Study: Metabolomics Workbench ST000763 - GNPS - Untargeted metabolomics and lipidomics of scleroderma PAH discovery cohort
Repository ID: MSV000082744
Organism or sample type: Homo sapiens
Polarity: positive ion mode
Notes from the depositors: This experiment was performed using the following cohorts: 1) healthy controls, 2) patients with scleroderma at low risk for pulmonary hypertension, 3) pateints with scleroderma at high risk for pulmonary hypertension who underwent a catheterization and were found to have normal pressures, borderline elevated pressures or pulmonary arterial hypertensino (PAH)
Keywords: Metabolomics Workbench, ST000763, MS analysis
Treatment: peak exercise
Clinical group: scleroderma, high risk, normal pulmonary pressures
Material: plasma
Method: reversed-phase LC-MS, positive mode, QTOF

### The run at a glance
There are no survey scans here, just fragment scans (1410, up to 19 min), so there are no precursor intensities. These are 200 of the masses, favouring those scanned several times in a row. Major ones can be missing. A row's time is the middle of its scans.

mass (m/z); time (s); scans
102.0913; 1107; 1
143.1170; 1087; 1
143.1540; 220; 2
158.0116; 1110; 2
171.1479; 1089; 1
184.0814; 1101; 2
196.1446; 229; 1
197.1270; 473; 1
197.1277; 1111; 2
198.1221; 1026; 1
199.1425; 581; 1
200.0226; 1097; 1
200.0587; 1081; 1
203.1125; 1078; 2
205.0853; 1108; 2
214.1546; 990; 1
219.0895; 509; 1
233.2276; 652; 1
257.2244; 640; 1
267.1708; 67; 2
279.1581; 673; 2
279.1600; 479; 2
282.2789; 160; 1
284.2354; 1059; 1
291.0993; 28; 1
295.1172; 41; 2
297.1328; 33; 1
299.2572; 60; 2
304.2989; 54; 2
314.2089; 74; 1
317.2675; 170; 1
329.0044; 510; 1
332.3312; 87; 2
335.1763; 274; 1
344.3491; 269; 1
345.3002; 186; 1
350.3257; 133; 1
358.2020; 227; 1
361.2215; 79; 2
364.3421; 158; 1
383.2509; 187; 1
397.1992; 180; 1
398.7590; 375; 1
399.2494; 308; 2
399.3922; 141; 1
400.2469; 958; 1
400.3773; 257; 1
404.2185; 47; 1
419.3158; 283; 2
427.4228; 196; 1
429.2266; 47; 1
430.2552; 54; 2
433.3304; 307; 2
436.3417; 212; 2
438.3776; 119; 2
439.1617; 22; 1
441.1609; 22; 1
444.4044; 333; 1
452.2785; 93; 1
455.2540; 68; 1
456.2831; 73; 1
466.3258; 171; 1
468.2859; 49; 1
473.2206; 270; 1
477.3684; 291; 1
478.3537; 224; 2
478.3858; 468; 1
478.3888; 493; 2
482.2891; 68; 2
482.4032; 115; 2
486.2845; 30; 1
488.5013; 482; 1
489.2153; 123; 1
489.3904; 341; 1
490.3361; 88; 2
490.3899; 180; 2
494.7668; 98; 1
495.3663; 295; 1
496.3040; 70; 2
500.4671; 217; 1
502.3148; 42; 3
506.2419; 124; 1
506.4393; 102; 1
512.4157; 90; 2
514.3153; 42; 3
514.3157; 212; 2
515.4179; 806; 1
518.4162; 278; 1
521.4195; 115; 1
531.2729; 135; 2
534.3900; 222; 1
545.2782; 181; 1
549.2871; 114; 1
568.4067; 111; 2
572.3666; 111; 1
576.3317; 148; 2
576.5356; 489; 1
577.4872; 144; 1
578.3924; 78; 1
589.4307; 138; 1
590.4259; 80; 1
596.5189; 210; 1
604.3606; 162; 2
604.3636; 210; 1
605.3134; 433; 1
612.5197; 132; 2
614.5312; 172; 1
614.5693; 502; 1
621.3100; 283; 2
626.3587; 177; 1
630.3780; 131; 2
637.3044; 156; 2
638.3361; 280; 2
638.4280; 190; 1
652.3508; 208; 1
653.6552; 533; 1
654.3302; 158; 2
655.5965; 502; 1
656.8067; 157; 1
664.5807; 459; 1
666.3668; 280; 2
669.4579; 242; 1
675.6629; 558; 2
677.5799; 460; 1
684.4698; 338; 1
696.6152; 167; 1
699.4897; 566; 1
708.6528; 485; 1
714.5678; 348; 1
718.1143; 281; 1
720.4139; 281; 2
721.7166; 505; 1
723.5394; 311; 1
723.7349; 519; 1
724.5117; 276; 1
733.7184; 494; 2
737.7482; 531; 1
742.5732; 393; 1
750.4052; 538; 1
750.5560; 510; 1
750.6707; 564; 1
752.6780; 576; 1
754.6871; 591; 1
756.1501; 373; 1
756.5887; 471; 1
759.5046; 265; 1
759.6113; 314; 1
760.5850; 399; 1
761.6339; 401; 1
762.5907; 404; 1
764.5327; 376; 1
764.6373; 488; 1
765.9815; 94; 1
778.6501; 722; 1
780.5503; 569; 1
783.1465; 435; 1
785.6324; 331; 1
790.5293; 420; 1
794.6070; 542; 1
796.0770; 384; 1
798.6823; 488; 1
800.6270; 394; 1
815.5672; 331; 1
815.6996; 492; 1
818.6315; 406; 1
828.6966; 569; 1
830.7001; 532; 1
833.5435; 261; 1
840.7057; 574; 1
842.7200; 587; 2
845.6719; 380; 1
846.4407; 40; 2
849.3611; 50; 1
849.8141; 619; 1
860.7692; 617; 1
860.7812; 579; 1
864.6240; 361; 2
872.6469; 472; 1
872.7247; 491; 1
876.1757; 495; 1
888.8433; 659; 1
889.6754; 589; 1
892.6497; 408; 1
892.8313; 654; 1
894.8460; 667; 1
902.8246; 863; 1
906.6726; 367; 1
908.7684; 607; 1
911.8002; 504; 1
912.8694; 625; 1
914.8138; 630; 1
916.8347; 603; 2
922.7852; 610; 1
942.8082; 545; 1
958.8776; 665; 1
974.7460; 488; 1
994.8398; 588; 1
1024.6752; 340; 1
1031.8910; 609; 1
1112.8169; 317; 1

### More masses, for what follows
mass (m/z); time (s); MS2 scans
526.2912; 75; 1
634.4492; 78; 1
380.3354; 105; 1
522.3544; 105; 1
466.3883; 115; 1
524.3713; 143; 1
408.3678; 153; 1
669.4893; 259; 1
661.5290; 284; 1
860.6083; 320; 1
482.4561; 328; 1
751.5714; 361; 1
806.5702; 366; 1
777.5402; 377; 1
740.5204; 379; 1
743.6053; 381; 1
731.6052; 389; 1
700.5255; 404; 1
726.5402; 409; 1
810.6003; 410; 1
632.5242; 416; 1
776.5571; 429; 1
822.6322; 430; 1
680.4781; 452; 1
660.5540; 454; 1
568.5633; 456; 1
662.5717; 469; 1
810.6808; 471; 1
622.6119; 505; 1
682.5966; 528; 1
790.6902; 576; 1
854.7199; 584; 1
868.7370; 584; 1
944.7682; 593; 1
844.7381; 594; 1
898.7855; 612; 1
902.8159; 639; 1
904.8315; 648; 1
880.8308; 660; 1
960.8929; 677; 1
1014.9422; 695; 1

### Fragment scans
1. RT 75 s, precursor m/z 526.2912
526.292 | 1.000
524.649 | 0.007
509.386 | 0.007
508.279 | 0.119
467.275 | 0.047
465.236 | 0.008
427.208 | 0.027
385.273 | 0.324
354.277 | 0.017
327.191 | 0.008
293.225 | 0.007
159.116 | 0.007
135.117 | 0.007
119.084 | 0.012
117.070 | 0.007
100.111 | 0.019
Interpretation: Fragments are those of a lysophosphatidylethanolamine. Mass fits LPE 22:6, C27H44NO7P, as [M+H]+. The chain is known only by its carbons and double bonds.
Fragment ions: 385.273 C25H37O3+ | 526.292 C27H45NO7P+ (precursor)

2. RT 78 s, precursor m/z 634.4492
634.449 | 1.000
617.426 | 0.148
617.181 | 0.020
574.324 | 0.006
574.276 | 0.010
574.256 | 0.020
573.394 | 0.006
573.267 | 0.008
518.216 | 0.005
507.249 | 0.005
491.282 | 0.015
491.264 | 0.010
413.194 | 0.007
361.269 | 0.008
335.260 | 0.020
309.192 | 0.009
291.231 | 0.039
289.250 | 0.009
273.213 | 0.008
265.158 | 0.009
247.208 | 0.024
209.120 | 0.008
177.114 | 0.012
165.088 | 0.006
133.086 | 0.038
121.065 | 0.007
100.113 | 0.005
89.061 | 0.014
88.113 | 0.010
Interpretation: [M+NH4]+ of C33H60O10; best candidate, uncertain: Nonoxynol-9, CCCCCCCCCc1ccc(OCCOCCOCCOCCOCCOCCOCCOCCOCCO)cc1.
Fragment ions: 89.061 C4H9O2+ | 121.065 C8H9O+ | 133.086 C6H13O3+ | 265.158 C19H21O+ | 291.231 C19H31O2+ | 309.192 C14H29O7+ | 335.260 C24H33N+• | 617.426 C33H61O10+ loss of NH3 | 634.449 C33H64NO10+ (precursor)
Chance of each structure for C33H60O10 [M+NH4]+: Nonoxynol-9, CCCCCCCCCc1ccc(OCCOCCOCCOCCOCCOCCOCCOCCOCCO)cc1 (0.62) | CCC(C)CCC(CC)c1ccc(OCCOCCOCCOCCOCCOCCOCCOCCOCCO)cc1 (0.07) | CCC(C)CC(C)(CC)c1ccc(OCCOCCOCCOCCOCCOCCOCCOCCOCCO)cc1 (0.06) | CCCCCCC(C)(C)c1ccc(OCCOCCOCCOCCOCCOCCOCCOCCOCCO)cc1 (0.04) | none of these (0.21)

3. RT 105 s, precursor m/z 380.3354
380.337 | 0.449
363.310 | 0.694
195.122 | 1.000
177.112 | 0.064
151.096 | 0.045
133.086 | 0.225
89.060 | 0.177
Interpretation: Likely 3,6,9,12-Tetraoxatetracosan-1-ol, CCCCCCCCCCCCOCCOCCOCCOCCO or a close isomer (C20H42O5, [M+NH4]+).
Fragment ions: 151.096 C6H15O4+ | 195.122 C8H19O5+ | 363.310 C20H43O5+ loss of NH3 | 380.337 C20H46NO5+ (precursor)

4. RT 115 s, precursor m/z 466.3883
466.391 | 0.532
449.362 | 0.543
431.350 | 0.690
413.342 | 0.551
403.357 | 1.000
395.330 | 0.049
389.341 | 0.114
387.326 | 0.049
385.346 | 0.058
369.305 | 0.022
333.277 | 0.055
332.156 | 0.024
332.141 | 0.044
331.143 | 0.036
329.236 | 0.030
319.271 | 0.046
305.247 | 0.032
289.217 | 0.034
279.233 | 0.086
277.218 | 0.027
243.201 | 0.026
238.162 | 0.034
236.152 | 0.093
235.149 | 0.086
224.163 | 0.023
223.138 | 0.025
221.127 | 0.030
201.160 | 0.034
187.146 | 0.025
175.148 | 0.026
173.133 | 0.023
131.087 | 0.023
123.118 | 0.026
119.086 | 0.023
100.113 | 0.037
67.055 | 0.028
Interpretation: A weak lead: FA 28:4;O2, C28H48O4, [M+NH4]+.
Fragment ions: 235.149 C18H19+ | 279.233 C18H31O2+ | 333.277 C22H37O2+ | 385.346 C27H45O+ | 387.326 C26H43O2+ | 389.341 C26H45O2+ loss of C2H7NO2 | 395.330 C28H43O+ | 403.357 C27H47O2+ loss of CH5NO2 | 413.342 C28H45O2+ loss of 2 H2O + NH3 | 449.362 C28H49O4+ loss of NH3 | 466.391 C28H52NO4+ (precursor)

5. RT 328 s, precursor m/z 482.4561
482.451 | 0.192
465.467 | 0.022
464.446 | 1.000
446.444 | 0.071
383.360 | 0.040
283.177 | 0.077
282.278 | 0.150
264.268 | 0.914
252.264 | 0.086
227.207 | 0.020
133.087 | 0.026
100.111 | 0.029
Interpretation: ceramide; Cer 18:1;O2/12:0; C30H59NO3; [M+H]+.
Fragment ions: 264.268 C18H34N+ | 282.278 C18H36NO+ | 464.446 C30H58NO2+ loss of H2O

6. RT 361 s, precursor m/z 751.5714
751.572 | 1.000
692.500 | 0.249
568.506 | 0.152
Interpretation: [M+Na]+ of SM 36:2;O2, C41H81N2O6P.
Fragment ions: 568.506 C36H67NNaO2+ | 692.500 C38H72NNaO6P+ loss of C3H9N | 751.572 C41H81N2NaO6P+ (precursor)

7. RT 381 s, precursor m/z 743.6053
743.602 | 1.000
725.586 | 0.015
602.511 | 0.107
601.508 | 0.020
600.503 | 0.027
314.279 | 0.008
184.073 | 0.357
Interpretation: Level 3: SM 37:2;O2 | C42H83N2O6P | [M+H]+. Only the total of carbons and double bonds is known.
Fragment ions: 184.073 C5H15NO4P+ | 601.508 C34H70N2O4P+ | 743.602 C42H84N2O6P+ (precursor)

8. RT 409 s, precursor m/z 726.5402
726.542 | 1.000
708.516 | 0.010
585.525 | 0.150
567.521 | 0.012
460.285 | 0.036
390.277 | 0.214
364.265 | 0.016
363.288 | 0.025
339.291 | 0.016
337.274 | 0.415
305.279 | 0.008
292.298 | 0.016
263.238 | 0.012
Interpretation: [M+H]+ of PE O-36:4, C41H76NO7P.
Fragment ions: 337.274 C21H37O3+ | 363.288 C23H39O3+ | 390.277 C20H41NO4P+ | 585.525 C39H69O3+ | 726.542 C41H77NO7P+ (precursor)

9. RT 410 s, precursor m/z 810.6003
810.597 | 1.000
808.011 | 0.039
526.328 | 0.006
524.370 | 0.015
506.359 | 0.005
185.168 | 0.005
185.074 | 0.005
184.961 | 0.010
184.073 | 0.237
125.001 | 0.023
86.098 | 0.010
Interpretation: PC 38:4, C46H84NO8P, [M+H]+; phosphatidylcholine by its class-specific fragments. Only the total of carbons and double bonds is known.
Fragment ions: 125.001 C2H6O4P+ | 184.073 C5H15NO4P+ | 524.370 C26H55NO7P+ | 810.597 C46H85NO8P+ (precursor)

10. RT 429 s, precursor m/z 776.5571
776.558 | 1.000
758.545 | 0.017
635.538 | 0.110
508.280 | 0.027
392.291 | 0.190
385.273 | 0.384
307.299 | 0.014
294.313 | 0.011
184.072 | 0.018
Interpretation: A weak lead: PE O-40:7, C45H78NO7P, [M+H]+.
Fragment ions: 184.072 C5H15NO4P+ | 392.291 C20H43NO4P+ | 508.280 C27H43NO6P+ | 758.545 C45H77NO6P+ loss of H2O | 776.558 C45H79NO7P+ (precursor)

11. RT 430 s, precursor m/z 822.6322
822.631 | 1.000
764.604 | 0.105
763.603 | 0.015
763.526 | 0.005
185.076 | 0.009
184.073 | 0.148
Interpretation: Level 3: PC O-40:5 | C48H88NO7P | [M+H]+. Sum composition; the individual chains are not resolved.
Fragment ions: 184.073 C5H15NO4P+ | 763.603 C46H84O6P+ loss of C2H5NO | 822.631 C48H89NO7P+ (precursor)

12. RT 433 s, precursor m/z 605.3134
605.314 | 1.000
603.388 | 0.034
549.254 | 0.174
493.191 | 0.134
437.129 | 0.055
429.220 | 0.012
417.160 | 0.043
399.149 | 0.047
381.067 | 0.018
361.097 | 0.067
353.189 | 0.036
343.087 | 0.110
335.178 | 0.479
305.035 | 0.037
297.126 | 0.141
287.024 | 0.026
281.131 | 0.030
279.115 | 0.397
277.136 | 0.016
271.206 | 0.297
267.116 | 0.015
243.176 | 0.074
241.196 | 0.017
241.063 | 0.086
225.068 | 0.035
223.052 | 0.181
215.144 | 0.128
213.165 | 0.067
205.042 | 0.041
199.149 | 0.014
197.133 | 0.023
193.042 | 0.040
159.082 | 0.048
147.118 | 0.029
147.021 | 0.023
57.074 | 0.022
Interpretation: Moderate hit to Bis (2,4-di-tert-butylphenyl) pentaerythritol diphosphite, CC(C)(C)c1ccc(OP2OCC3(CO2)COP(Oc2ccc(C(C)(C)C)cc2C(C)(C)C)OC3)c(C(C)(C)C)c1; C33H50O6P2 as [M+H]+. The formula is firmer than the structure.
Fragment ions: 213.165 C16H21+ | 215.144 C15H19O+ | 223.052 C11H12O3P+ | 243.176 C17H23O+ | 271.206 C19H27O+ | 279.115 C15H20O3P+ | 335.178 C19H28O3P+ | 605.314 C33H51O6P2+ (precursor)

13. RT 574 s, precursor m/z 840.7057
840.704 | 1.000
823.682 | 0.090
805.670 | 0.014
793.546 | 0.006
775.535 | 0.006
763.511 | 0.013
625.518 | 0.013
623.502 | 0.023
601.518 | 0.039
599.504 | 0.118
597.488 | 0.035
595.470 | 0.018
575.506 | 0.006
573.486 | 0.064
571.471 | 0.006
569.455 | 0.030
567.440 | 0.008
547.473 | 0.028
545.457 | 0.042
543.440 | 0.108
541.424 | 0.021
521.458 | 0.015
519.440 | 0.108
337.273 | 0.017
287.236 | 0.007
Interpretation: Level 3: TG 50:6 | C53H90O6 | [M+NH4]+.
Fragment ions: 287.236 C20H31O+ | 337.273 C21H37O3+ | 519.440 C33H59O4+ | 521.458 C33H61O4+ | 541.424 C35H57O4+ | 543.440 C35H59O4+ | 545.457 C35H61O4+ | 547.473 C35H63O4+ | 567.440 C37H59O4+ | 569.455 C37H61O4+ | 571.471 C37H63O4+ | 573.486 C37H65O4+ | 575.506 C37H67O4+ | 595.470 C39H63O4+ | 597.488 C39H65O4+ | 599.504 C39H67O4+ | 601.518 C39H69O4+ | 623.502 C41H67O4+ | 625.518 C41H69O4+ | 805.670 C53H89O5+ loss of H2O + NH3 | 823.682 C53H91O6+ loss of NH3 | 840.704 C53H94NO6+ (precursor)

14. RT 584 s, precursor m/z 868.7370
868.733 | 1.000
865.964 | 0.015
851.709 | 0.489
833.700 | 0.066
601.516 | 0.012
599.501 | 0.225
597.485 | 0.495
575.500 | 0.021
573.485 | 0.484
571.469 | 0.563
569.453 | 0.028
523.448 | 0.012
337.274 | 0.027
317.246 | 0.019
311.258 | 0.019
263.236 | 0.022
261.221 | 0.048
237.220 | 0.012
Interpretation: triacylglycerol; TG 52:6; C55H94O6; [M+NH4]+. Sum composition; the individual chains are not resolved.
Fragment ions: 261.221 C18H29O+ | 337.274 C21H37O3+ | 597.485 C39H65O4+ | 599.501 C39H67O4+ | 833.700 C55H93O5+ loss of H2O + NH3 | 851.709 C55H95O6+ loss of NH3 | 868.733 C55H98NO6+ (precursor)

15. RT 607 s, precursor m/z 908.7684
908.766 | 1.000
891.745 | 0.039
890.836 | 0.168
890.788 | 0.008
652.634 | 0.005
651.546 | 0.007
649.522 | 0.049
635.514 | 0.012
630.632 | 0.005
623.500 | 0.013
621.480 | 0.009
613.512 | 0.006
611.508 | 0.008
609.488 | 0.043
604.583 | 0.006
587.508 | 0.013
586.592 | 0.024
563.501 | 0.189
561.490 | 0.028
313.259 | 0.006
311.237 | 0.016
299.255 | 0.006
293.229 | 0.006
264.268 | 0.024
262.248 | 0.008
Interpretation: Lipid: TG 55:7 (C58H98O6, [M+NH4]+). Only the total of carbons and double bonds is known.
Fragment ions: 264.268 C18H34N+ | 311.237 C22H31O+ | 563.501 C36H67O4+ | 586.592 C40H76NO+ | 609.488 C40H65O4+ | 649.522 C43H69O4+ | 891.745 C58H99O6+ loss of NH3 | 908.766 C58H102NO6+ (precursor)

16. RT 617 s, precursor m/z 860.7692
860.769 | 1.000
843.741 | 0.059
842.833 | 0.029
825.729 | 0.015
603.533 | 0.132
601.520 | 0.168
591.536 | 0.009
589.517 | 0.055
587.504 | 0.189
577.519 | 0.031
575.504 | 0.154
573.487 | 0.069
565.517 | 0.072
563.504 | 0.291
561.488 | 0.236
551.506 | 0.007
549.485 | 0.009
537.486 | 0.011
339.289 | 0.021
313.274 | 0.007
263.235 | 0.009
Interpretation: triacylglycerol; TG 51:3; C54H98O6; [M+NH4]+. Only the total of carbons and double bonds is known.
Fragment ions: 339.289 C21H39O3+ | 561.488 C36H65O4+ | 563.504 C36H67O4+ | 565.517 C36H69O4+ | 573.487 C37H65O4+ | 575.504 C37H67O4+ | 577.519 C37H69O4+ | 587.504 C38H67O4+ | 589.517 C38H69O4+ | 601.520 C39H69O4+ | 603.533 C39H71O4+ | 843.741 C54H99O6+ loss of NH3 | 860.769 C54H102NO6+ (precursor)

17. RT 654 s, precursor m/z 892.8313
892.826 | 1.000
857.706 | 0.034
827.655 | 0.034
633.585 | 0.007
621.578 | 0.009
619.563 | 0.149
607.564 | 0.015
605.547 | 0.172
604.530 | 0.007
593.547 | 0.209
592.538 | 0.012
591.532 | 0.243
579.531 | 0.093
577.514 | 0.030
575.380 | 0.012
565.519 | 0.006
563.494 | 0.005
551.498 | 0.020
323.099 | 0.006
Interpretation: triacylglycerol; TG 53:1; C56H106O6; [M+NH4]+. Sum composition; the individual chains are not resolved.
Fragment ions: 607.564 C39H75O4+ | 892.826 C56H110NO6+ (precursor)

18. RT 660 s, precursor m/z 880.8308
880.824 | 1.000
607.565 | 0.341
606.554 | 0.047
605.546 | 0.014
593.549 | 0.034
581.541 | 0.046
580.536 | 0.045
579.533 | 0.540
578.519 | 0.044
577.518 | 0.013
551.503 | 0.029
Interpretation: Lipid: TG 52:0 (C55H106O6, [M+NH4]+). Only the total of carbons and double bonds is known.
Fragment ions: 551.503 C35H67O4+ | 579.533 C37H71O4+ | 593.549 C38H73O4+ | 607.565 C39H75O4+ | 880.824 C55H110NO6+ (precursor)

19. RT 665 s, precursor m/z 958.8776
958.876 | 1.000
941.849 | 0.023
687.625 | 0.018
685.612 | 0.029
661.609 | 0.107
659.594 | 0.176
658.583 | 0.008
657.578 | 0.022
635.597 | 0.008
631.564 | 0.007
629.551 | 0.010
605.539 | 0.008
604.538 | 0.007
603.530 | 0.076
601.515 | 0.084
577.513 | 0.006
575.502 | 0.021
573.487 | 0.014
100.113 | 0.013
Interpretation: Lipid: TG 58:3 (C61H112O6, [M+NH4]+). Sum composition; the individual chains are not resolved.
Fragment ions: 100.113 C6H14N+ | 573.487 C37H65O4+ | 575.502 C37H67O4+ | 629.551 C41H73O4+ | 635.597 C41H79O4+ | 659.594 C43H79O4+ | 685.612 C45H81O4+ | 687.625 C45H83O4+ | 941.849 C61H113O6+ loss of NH3 | 958.876 C61H116NO6+ (precursor)

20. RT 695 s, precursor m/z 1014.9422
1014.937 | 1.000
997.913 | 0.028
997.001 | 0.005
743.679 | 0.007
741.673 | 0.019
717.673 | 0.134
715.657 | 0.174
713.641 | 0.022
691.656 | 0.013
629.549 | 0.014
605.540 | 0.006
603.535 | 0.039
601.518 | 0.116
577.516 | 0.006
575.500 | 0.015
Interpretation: [M+NH4]+ of TG 62:3, C65H120O6 (rule-based lipid annotation).
Fragment ions: 601.518 C39H69O4+ | 603.535 C39H71O4+ | 629.549 C41H73O4+ | 715.657 C47H87O4+ | 717.673 C47H89O4+ | 741.673 C49H89O4+ | 997.913 C65H121O6+ loss of NH3 | 1014.937 C65H124NO6+ (precursor)

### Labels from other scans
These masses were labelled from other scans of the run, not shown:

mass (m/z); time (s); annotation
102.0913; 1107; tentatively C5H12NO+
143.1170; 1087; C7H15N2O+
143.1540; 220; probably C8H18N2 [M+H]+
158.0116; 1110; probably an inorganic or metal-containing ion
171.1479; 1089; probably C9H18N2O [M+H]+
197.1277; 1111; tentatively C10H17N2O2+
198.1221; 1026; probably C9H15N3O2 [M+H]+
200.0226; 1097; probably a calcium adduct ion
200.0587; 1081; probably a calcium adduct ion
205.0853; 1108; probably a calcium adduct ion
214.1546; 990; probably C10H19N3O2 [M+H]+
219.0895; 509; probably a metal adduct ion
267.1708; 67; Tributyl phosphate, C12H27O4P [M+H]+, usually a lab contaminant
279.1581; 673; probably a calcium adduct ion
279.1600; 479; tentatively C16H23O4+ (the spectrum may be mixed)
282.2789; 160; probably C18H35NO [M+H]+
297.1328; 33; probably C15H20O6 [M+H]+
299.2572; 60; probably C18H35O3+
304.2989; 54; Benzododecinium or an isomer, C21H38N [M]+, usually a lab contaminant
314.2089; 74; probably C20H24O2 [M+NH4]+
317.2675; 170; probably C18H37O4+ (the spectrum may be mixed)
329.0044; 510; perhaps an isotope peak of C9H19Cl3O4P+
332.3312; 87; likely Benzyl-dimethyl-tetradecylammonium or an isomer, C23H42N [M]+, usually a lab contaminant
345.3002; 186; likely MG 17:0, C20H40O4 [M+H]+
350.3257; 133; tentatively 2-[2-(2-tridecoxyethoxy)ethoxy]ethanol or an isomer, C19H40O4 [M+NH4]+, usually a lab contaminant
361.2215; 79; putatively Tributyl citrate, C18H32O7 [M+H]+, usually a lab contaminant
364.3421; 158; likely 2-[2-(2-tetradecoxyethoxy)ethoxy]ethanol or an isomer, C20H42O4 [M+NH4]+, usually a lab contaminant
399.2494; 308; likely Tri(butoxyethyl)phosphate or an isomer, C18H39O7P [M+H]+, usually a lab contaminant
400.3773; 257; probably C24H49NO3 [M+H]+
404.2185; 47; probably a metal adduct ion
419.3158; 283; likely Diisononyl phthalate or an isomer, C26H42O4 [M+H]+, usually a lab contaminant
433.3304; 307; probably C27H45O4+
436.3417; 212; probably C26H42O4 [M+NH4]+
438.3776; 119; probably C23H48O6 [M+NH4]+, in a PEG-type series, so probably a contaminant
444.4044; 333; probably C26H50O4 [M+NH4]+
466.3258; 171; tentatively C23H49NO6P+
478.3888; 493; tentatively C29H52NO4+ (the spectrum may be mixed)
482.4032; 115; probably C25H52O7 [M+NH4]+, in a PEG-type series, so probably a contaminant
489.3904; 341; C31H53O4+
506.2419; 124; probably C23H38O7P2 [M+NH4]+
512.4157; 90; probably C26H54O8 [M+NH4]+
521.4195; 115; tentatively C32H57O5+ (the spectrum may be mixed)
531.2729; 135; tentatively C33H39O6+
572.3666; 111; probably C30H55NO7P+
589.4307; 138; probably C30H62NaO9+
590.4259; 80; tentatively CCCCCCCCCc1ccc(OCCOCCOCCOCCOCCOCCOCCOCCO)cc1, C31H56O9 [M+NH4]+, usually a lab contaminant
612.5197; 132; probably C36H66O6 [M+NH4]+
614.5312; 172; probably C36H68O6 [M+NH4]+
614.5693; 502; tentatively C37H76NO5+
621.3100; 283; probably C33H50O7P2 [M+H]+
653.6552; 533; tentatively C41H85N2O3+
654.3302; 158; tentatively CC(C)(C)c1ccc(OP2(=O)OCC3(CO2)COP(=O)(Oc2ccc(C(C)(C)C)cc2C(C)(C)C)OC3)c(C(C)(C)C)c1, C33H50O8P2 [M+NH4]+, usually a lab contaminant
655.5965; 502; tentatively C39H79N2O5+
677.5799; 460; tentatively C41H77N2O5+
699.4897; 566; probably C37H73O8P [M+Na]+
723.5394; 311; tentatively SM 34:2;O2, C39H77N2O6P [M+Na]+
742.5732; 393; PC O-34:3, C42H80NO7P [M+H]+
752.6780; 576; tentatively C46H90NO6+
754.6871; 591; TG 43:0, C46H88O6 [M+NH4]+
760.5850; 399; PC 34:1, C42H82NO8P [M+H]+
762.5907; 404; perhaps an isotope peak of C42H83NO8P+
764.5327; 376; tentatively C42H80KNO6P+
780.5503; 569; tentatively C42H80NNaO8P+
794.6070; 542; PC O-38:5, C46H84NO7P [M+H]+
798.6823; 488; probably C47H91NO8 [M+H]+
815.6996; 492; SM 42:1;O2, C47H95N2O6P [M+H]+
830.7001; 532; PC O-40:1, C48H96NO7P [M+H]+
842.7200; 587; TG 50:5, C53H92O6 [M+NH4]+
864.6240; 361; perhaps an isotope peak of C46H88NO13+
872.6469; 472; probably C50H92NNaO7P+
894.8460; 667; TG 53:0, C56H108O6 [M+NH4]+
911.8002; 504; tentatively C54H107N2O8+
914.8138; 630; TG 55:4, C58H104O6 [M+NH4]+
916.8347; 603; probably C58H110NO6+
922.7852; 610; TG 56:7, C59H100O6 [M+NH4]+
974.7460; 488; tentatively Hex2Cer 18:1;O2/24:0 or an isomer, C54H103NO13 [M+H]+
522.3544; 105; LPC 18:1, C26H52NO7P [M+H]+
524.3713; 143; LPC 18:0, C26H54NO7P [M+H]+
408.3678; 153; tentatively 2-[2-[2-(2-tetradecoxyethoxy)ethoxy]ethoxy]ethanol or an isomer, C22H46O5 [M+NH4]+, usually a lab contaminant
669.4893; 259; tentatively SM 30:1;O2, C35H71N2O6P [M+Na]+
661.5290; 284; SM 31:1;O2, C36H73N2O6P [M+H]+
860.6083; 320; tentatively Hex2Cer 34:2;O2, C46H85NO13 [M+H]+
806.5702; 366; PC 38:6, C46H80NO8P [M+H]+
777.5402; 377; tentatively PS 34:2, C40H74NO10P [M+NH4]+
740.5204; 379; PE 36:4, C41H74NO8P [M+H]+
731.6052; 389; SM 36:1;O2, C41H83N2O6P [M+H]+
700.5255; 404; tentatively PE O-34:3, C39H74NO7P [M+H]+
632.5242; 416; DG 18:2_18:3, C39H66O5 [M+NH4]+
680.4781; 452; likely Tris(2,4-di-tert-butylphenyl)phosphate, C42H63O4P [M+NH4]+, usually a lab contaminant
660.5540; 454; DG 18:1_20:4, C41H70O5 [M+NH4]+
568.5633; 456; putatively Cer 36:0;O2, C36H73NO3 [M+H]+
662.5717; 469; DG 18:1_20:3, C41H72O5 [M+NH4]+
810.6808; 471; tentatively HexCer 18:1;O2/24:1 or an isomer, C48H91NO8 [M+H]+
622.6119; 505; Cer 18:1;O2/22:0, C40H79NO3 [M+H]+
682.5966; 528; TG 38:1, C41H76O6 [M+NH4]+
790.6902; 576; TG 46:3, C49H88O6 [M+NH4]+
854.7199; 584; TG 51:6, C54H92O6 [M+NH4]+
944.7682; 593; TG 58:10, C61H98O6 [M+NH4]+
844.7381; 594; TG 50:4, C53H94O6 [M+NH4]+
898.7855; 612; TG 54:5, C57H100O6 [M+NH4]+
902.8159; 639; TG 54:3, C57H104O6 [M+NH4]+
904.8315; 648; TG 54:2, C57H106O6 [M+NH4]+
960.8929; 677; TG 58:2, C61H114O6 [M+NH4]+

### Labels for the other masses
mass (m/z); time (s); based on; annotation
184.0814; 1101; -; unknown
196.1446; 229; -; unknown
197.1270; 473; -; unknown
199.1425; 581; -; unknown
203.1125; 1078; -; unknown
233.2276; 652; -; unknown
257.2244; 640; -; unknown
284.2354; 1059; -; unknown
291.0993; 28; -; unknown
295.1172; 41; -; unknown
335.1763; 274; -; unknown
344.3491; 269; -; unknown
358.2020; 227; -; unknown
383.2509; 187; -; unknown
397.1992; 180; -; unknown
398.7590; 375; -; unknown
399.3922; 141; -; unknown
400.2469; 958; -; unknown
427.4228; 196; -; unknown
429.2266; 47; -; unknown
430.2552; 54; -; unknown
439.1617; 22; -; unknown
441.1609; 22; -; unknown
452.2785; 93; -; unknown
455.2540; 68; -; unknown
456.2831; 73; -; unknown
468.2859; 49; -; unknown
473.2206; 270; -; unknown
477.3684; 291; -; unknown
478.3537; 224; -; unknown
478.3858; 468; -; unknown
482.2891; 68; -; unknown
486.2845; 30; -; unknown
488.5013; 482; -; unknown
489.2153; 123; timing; probably [M+H]+ of the molecule that gives 506.2419 (C23H38O7P2)
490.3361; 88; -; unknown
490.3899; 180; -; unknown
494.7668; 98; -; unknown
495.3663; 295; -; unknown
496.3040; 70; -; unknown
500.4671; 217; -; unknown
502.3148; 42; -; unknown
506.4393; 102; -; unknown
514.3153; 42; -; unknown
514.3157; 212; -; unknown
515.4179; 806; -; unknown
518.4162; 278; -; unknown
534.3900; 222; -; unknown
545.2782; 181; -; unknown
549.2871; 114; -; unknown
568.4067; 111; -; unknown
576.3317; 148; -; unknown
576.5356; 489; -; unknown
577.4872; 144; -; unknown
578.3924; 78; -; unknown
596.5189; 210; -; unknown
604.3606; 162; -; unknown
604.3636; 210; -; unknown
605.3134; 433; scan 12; tentatively Bis (2,4-di-tert-butylphenyl) pentaerythritol diphosphite or an isomer, C33H50O6P2 [M+H]+, usually a lab contaminant
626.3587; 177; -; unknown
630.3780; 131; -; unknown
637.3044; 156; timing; probably [M+H]+ of the molecule that gives 654.3302 (C33H50O8P2), usually a lab contaminant
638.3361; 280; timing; probably [M+NH4]+ of the molecule that gives 621.3100 (C33H50O7P2)
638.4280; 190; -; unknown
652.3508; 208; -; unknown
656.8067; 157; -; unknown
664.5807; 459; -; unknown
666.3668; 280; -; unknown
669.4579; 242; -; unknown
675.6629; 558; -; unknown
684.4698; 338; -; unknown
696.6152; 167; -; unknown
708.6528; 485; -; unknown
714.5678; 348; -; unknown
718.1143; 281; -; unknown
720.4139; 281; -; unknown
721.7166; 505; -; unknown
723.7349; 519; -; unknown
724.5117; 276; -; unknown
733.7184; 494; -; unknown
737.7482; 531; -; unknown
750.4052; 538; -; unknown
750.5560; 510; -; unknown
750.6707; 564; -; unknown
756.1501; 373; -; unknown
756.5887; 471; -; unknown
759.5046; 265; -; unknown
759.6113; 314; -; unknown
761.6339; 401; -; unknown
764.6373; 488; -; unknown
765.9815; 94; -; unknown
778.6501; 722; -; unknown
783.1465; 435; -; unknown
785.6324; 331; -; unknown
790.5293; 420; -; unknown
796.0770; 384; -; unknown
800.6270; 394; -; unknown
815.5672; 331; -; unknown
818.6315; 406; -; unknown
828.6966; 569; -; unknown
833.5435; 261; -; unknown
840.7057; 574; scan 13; TG 50:6, C53H90O6 [M+NH4]+
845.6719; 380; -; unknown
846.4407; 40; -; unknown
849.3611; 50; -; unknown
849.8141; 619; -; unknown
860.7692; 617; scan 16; TG 51:3, C54H98O6 [M+NH4]+
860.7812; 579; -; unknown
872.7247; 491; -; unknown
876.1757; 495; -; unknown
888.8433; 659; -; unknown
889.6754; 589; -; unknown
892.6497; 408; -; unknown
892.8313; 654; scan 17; TG 53:1, C56H106O6 [M+NH4]+
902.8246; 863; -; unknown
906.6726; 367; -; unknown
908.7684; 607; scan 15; TG 55:7, C58H98O6 [M+NH4]+
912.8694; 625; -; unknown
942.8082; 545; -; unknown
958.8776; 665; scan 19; TG 58:3, C61H112O6 [M+NH4]+
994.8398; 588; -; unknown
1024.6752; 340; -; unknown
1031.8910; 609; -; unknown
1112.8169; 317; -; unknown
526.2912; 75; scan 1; LPE 22:6, C27H44NO7P [M+H]+
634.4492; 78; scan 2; tentatively Nonoxynol-9, C33H60O10 [M+NH4]+, usually a lab contaminant
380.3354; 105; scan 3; likely 3,6,9,12-Tetraoxatetracosan-1-ol or an isomer, C20H42O5 [M+NH4]+, usually a lab contaminant
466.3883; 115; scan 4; tentatively FA 28:4;O2, C28H48O4 [M+NH4]+
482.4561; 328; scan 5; Cer 18:1;O2/12:0, C30H59NO3 [M+H]+
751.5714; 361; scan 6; SM 36:2;O2, C41H81N2O6P [M+Na]+
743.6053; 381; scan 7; SM 37:2;O2, C42H83N2O6P [M+H]+
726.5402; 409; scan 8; PE O-36:4, C41H76NO7P [M+H]+
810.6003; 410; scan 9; PC 38:4, C46H84NO8P [M+H]+
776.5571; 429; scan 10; tentatively PE O-40:7, C45H78NO7P [M+H]+
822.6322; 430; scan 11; PC O-40:5, C48H88NO7P [M+H]+
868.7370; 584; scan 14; TG 52:6, C55H94O6 [M+NH4]+
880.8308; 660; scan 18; TG 52:0, C55H106O6 [M+NH4]+
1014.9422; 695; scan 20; TG 62:3, C65H120O6 [M+NH4]+

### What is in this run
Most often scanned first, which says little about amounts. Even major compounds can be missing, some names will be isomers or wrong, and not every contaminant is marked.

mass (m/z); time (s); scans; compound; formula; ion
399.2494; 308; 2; likely Tri(butoxyethyl)phosphate or an isomer, usually a lab contaminant; C18H39O7P; [M+H]+
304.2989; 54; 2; Benzododecinium or an isomer, usually a lab contaminant; C21H38N; [M]+
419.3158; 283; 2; likely Diisononyl phthalate or an isomer, usually a lab contaminant; C26H42O4; [M+H]+
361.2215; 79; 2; putatively Tributyl citrate, usually a lab contaminant; C18H32O7; [M+H]+
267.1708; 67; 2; Tributyl phosphate, usually a lab contaminant; C12H27O4P; [M+H]+
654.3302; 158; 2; tentatively CC(C)(C)c1ccc(OP2(=O)OCC3(CO2)COP(=O)(Oc2ccc(C(C)(C)C)cc2C(C)(C)C)OC3)c(C(C)(C)C)c1, usually a lab contaminant; C33H50O8P2; [M+NH4]+
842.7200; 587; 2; TG 50:5; C53H92O6; [M+NH4]+
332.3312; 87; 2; likely Benzyl-dimethyl-tetradecylammonium or an isomer, usually a lab contaminant; C23H42N; [M]+
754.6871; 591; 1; TG 43:0; C46H88O6; [M+NH4]+
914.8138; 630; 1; TG 55:4; C58H104O6; [M+NH4]+
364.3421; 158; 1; likely 2-[2-(2-tetradecoxyethoxy)ethoxy]ethanol or an isomer, usually a lab contaminant; C20H42O4; [M+NH4]+
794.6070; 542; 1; PC O-38:5; C46H84NO7P; [M+H]+
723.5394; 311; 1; tentatively SM 34:2;O2; C39H77N2O6P; [M+Na]+
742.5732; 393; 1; PC O-34:3; C42H80NO7P; [M+H]+
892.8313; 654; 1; TG 53:1; C56H106O6; [M+NH4]+
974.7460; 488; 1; tentatively Hex2Cer 18:1;O2/24:0 or an isomer; C54H103NO13; [M+H]+
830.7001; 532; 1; PC O-40:1; C48H96NO7P; [M+H]+
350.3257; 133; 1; tentatively 2-[2-(2-tridecoxyethoxy)ethoxy]ethanol or an isomer, usually a lab contaminant; C19H40O4; [M+NH4]+
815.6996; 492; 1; SM 42:1;O2; C47H95N2O6P; [M+H]+
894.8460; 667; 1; TG 53:0; C56H108O6; [M+NH4]+
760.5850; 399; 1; PC 34:1; C42H82NO8P; [M+H]+
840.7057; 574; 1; TG 50:6; C53H90O6; [M+NH4]+
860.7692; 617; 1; TG 51:3; C54H98O6; [M+NH4]+
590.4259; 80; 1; tentatively CCCCCCCCCc1ccc(OCCOCCOCCOCCOCCOCCOCCOCCO)cc1, usually a lab contaminant; C31H56O9; [M+NH4]+
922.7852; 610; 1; TG 56:7; C59H100O6; [M+NH4]+
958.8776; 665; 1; TG 58:3; C61H112O6; [M+NH4]+
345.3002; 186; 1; likely MG 17:0; C20H40O4; [M+H]+
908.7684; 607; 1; TG 55:7; C58H98O6; [M+NH4]+
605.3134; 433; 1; tentatively Bis (2,4-di-tert-butylphenyl) pentaerythritol diphosphite or an isomer, usually a lab contaminant; C33H50O6P2; [M+H]+
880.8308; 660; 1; TG 52:0; C55H106O6; [M+NH4]+
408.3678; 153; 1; tentatively 2-[2-[2-(2-tetradecoxyethoxy)ethoxy]ethoxy]ethanol or an isomer, usually a lab contaminant; C22H46O5; [M+NH4]+
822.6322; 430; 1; PC O-40:5; C48H88NO7P; [M+H]+
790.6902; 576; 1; TG 46:3; C49H88O6; [M+NH4]+
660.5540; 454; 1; DG 18:1_20:4; C41H70O5; [M+NH4]+
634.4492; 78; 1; tentatively Nonoxynol-9, usually a lab contaminant; C33H60O10; [M+NH4]+
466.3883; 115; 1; tentatively FA 28:4;O2; C28H48O4; [M+NH4]+
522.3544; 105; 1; LPC 18:1; C26H52NO7P; [M+H]+
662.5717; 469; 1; DG 18:1_20:3; C41H72O5; [M+NH4]+
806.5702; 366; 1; PC 38:6; C46H80NO8P; [M+H]+
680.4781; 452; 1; likely Tris(2,4-di-tert-butylphenyl)phosphate, usually a lab contaminant; C42H63O4P; [M+NH4]+
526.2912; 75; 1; LPE 22:6; C27H44NO7P; [M+H]+
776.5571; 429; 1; tentatively PE O-40:7; C45H78NO7P; [M+H]+
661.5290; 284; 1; SM 31:1;O2; C36H73N2O6P; [M+H]+
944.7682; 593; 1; TG 58:10; C61H98O6; [M+NH4]+
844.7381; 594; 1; TG 50:4; C53H94O6; [M+NH4]+
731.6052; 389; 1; SM 36:1;O2; C41H83N2O6P; [M+H]+
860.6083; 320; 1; tentatively Hex2Cer 34:2;O2; C46H85NO13; [M+H]+
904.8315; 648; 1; TG 54:2; C57H106O6; [M+NH4]+
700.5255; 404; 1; tentatively PE O-34:3; C39H74NO7P; [M+H]+
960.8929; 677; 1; TG 58:2; C61H114O6; [M+NH4]+
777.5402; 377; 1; tentatively PS 34:2; C40H74NO10P; [M+NH4]+
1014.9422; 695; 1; TG 62:3; C65H120O6; [M+NH4]+
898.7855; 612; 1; TG 54:5; C57H100O6; [M+NH4]+
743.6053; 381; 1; SM 37:2;O2; C42H83N2O6P; [M+H]+
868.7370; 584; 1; TG 52:6; C55H94O6; [M+NH4]+
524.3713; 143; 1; LPC 18:0; C26H54NO7P; [M+H]+
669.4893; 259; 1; tentatively SM 30:1;O2; C35H71N2O6P; [M+Na]+
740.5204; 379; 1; PE 36:4; C41H74NO8P; [M+H]+
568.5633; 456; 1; putatively Cer 36:0;O2; C36H73NO3; [M+H]+
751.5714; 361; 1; SM 36:2;O2; C41H81N2O6P; [M+Na]+
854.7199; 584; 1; TG 51:6; C54H92O6; [M+NH4]+
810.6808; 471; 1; tentatively HexCer 18:1;O2/24:1 or an isomer; C48H91NO8; [M+H]+
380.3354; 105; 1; likely 3,6,9,12-Tetraoxatetracosan-1-ol or an isomer, usually a lab contaminant; C20H42O5; [M+NH4]+
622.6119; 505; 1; Cer 18:1;O2/22:0; C40H79NO3; [M+H]+
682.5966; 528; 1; TG 38:1; C41H76O6; [M+NH4]+
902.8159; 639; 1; TG 54:3; C57H104O6; [M+NH4]+
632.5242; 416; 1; DG 18:2_18:3; C39H66O5; [M+NH4]+
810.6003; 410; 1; PC 38:4; C46H84NO8P; [M+H]+
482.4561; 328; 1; Cer 18:1;O2/12:0; C30H59NO3; [M+H]+
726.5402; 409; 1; PE O-36:4; C41H76NO7P; [M+H]+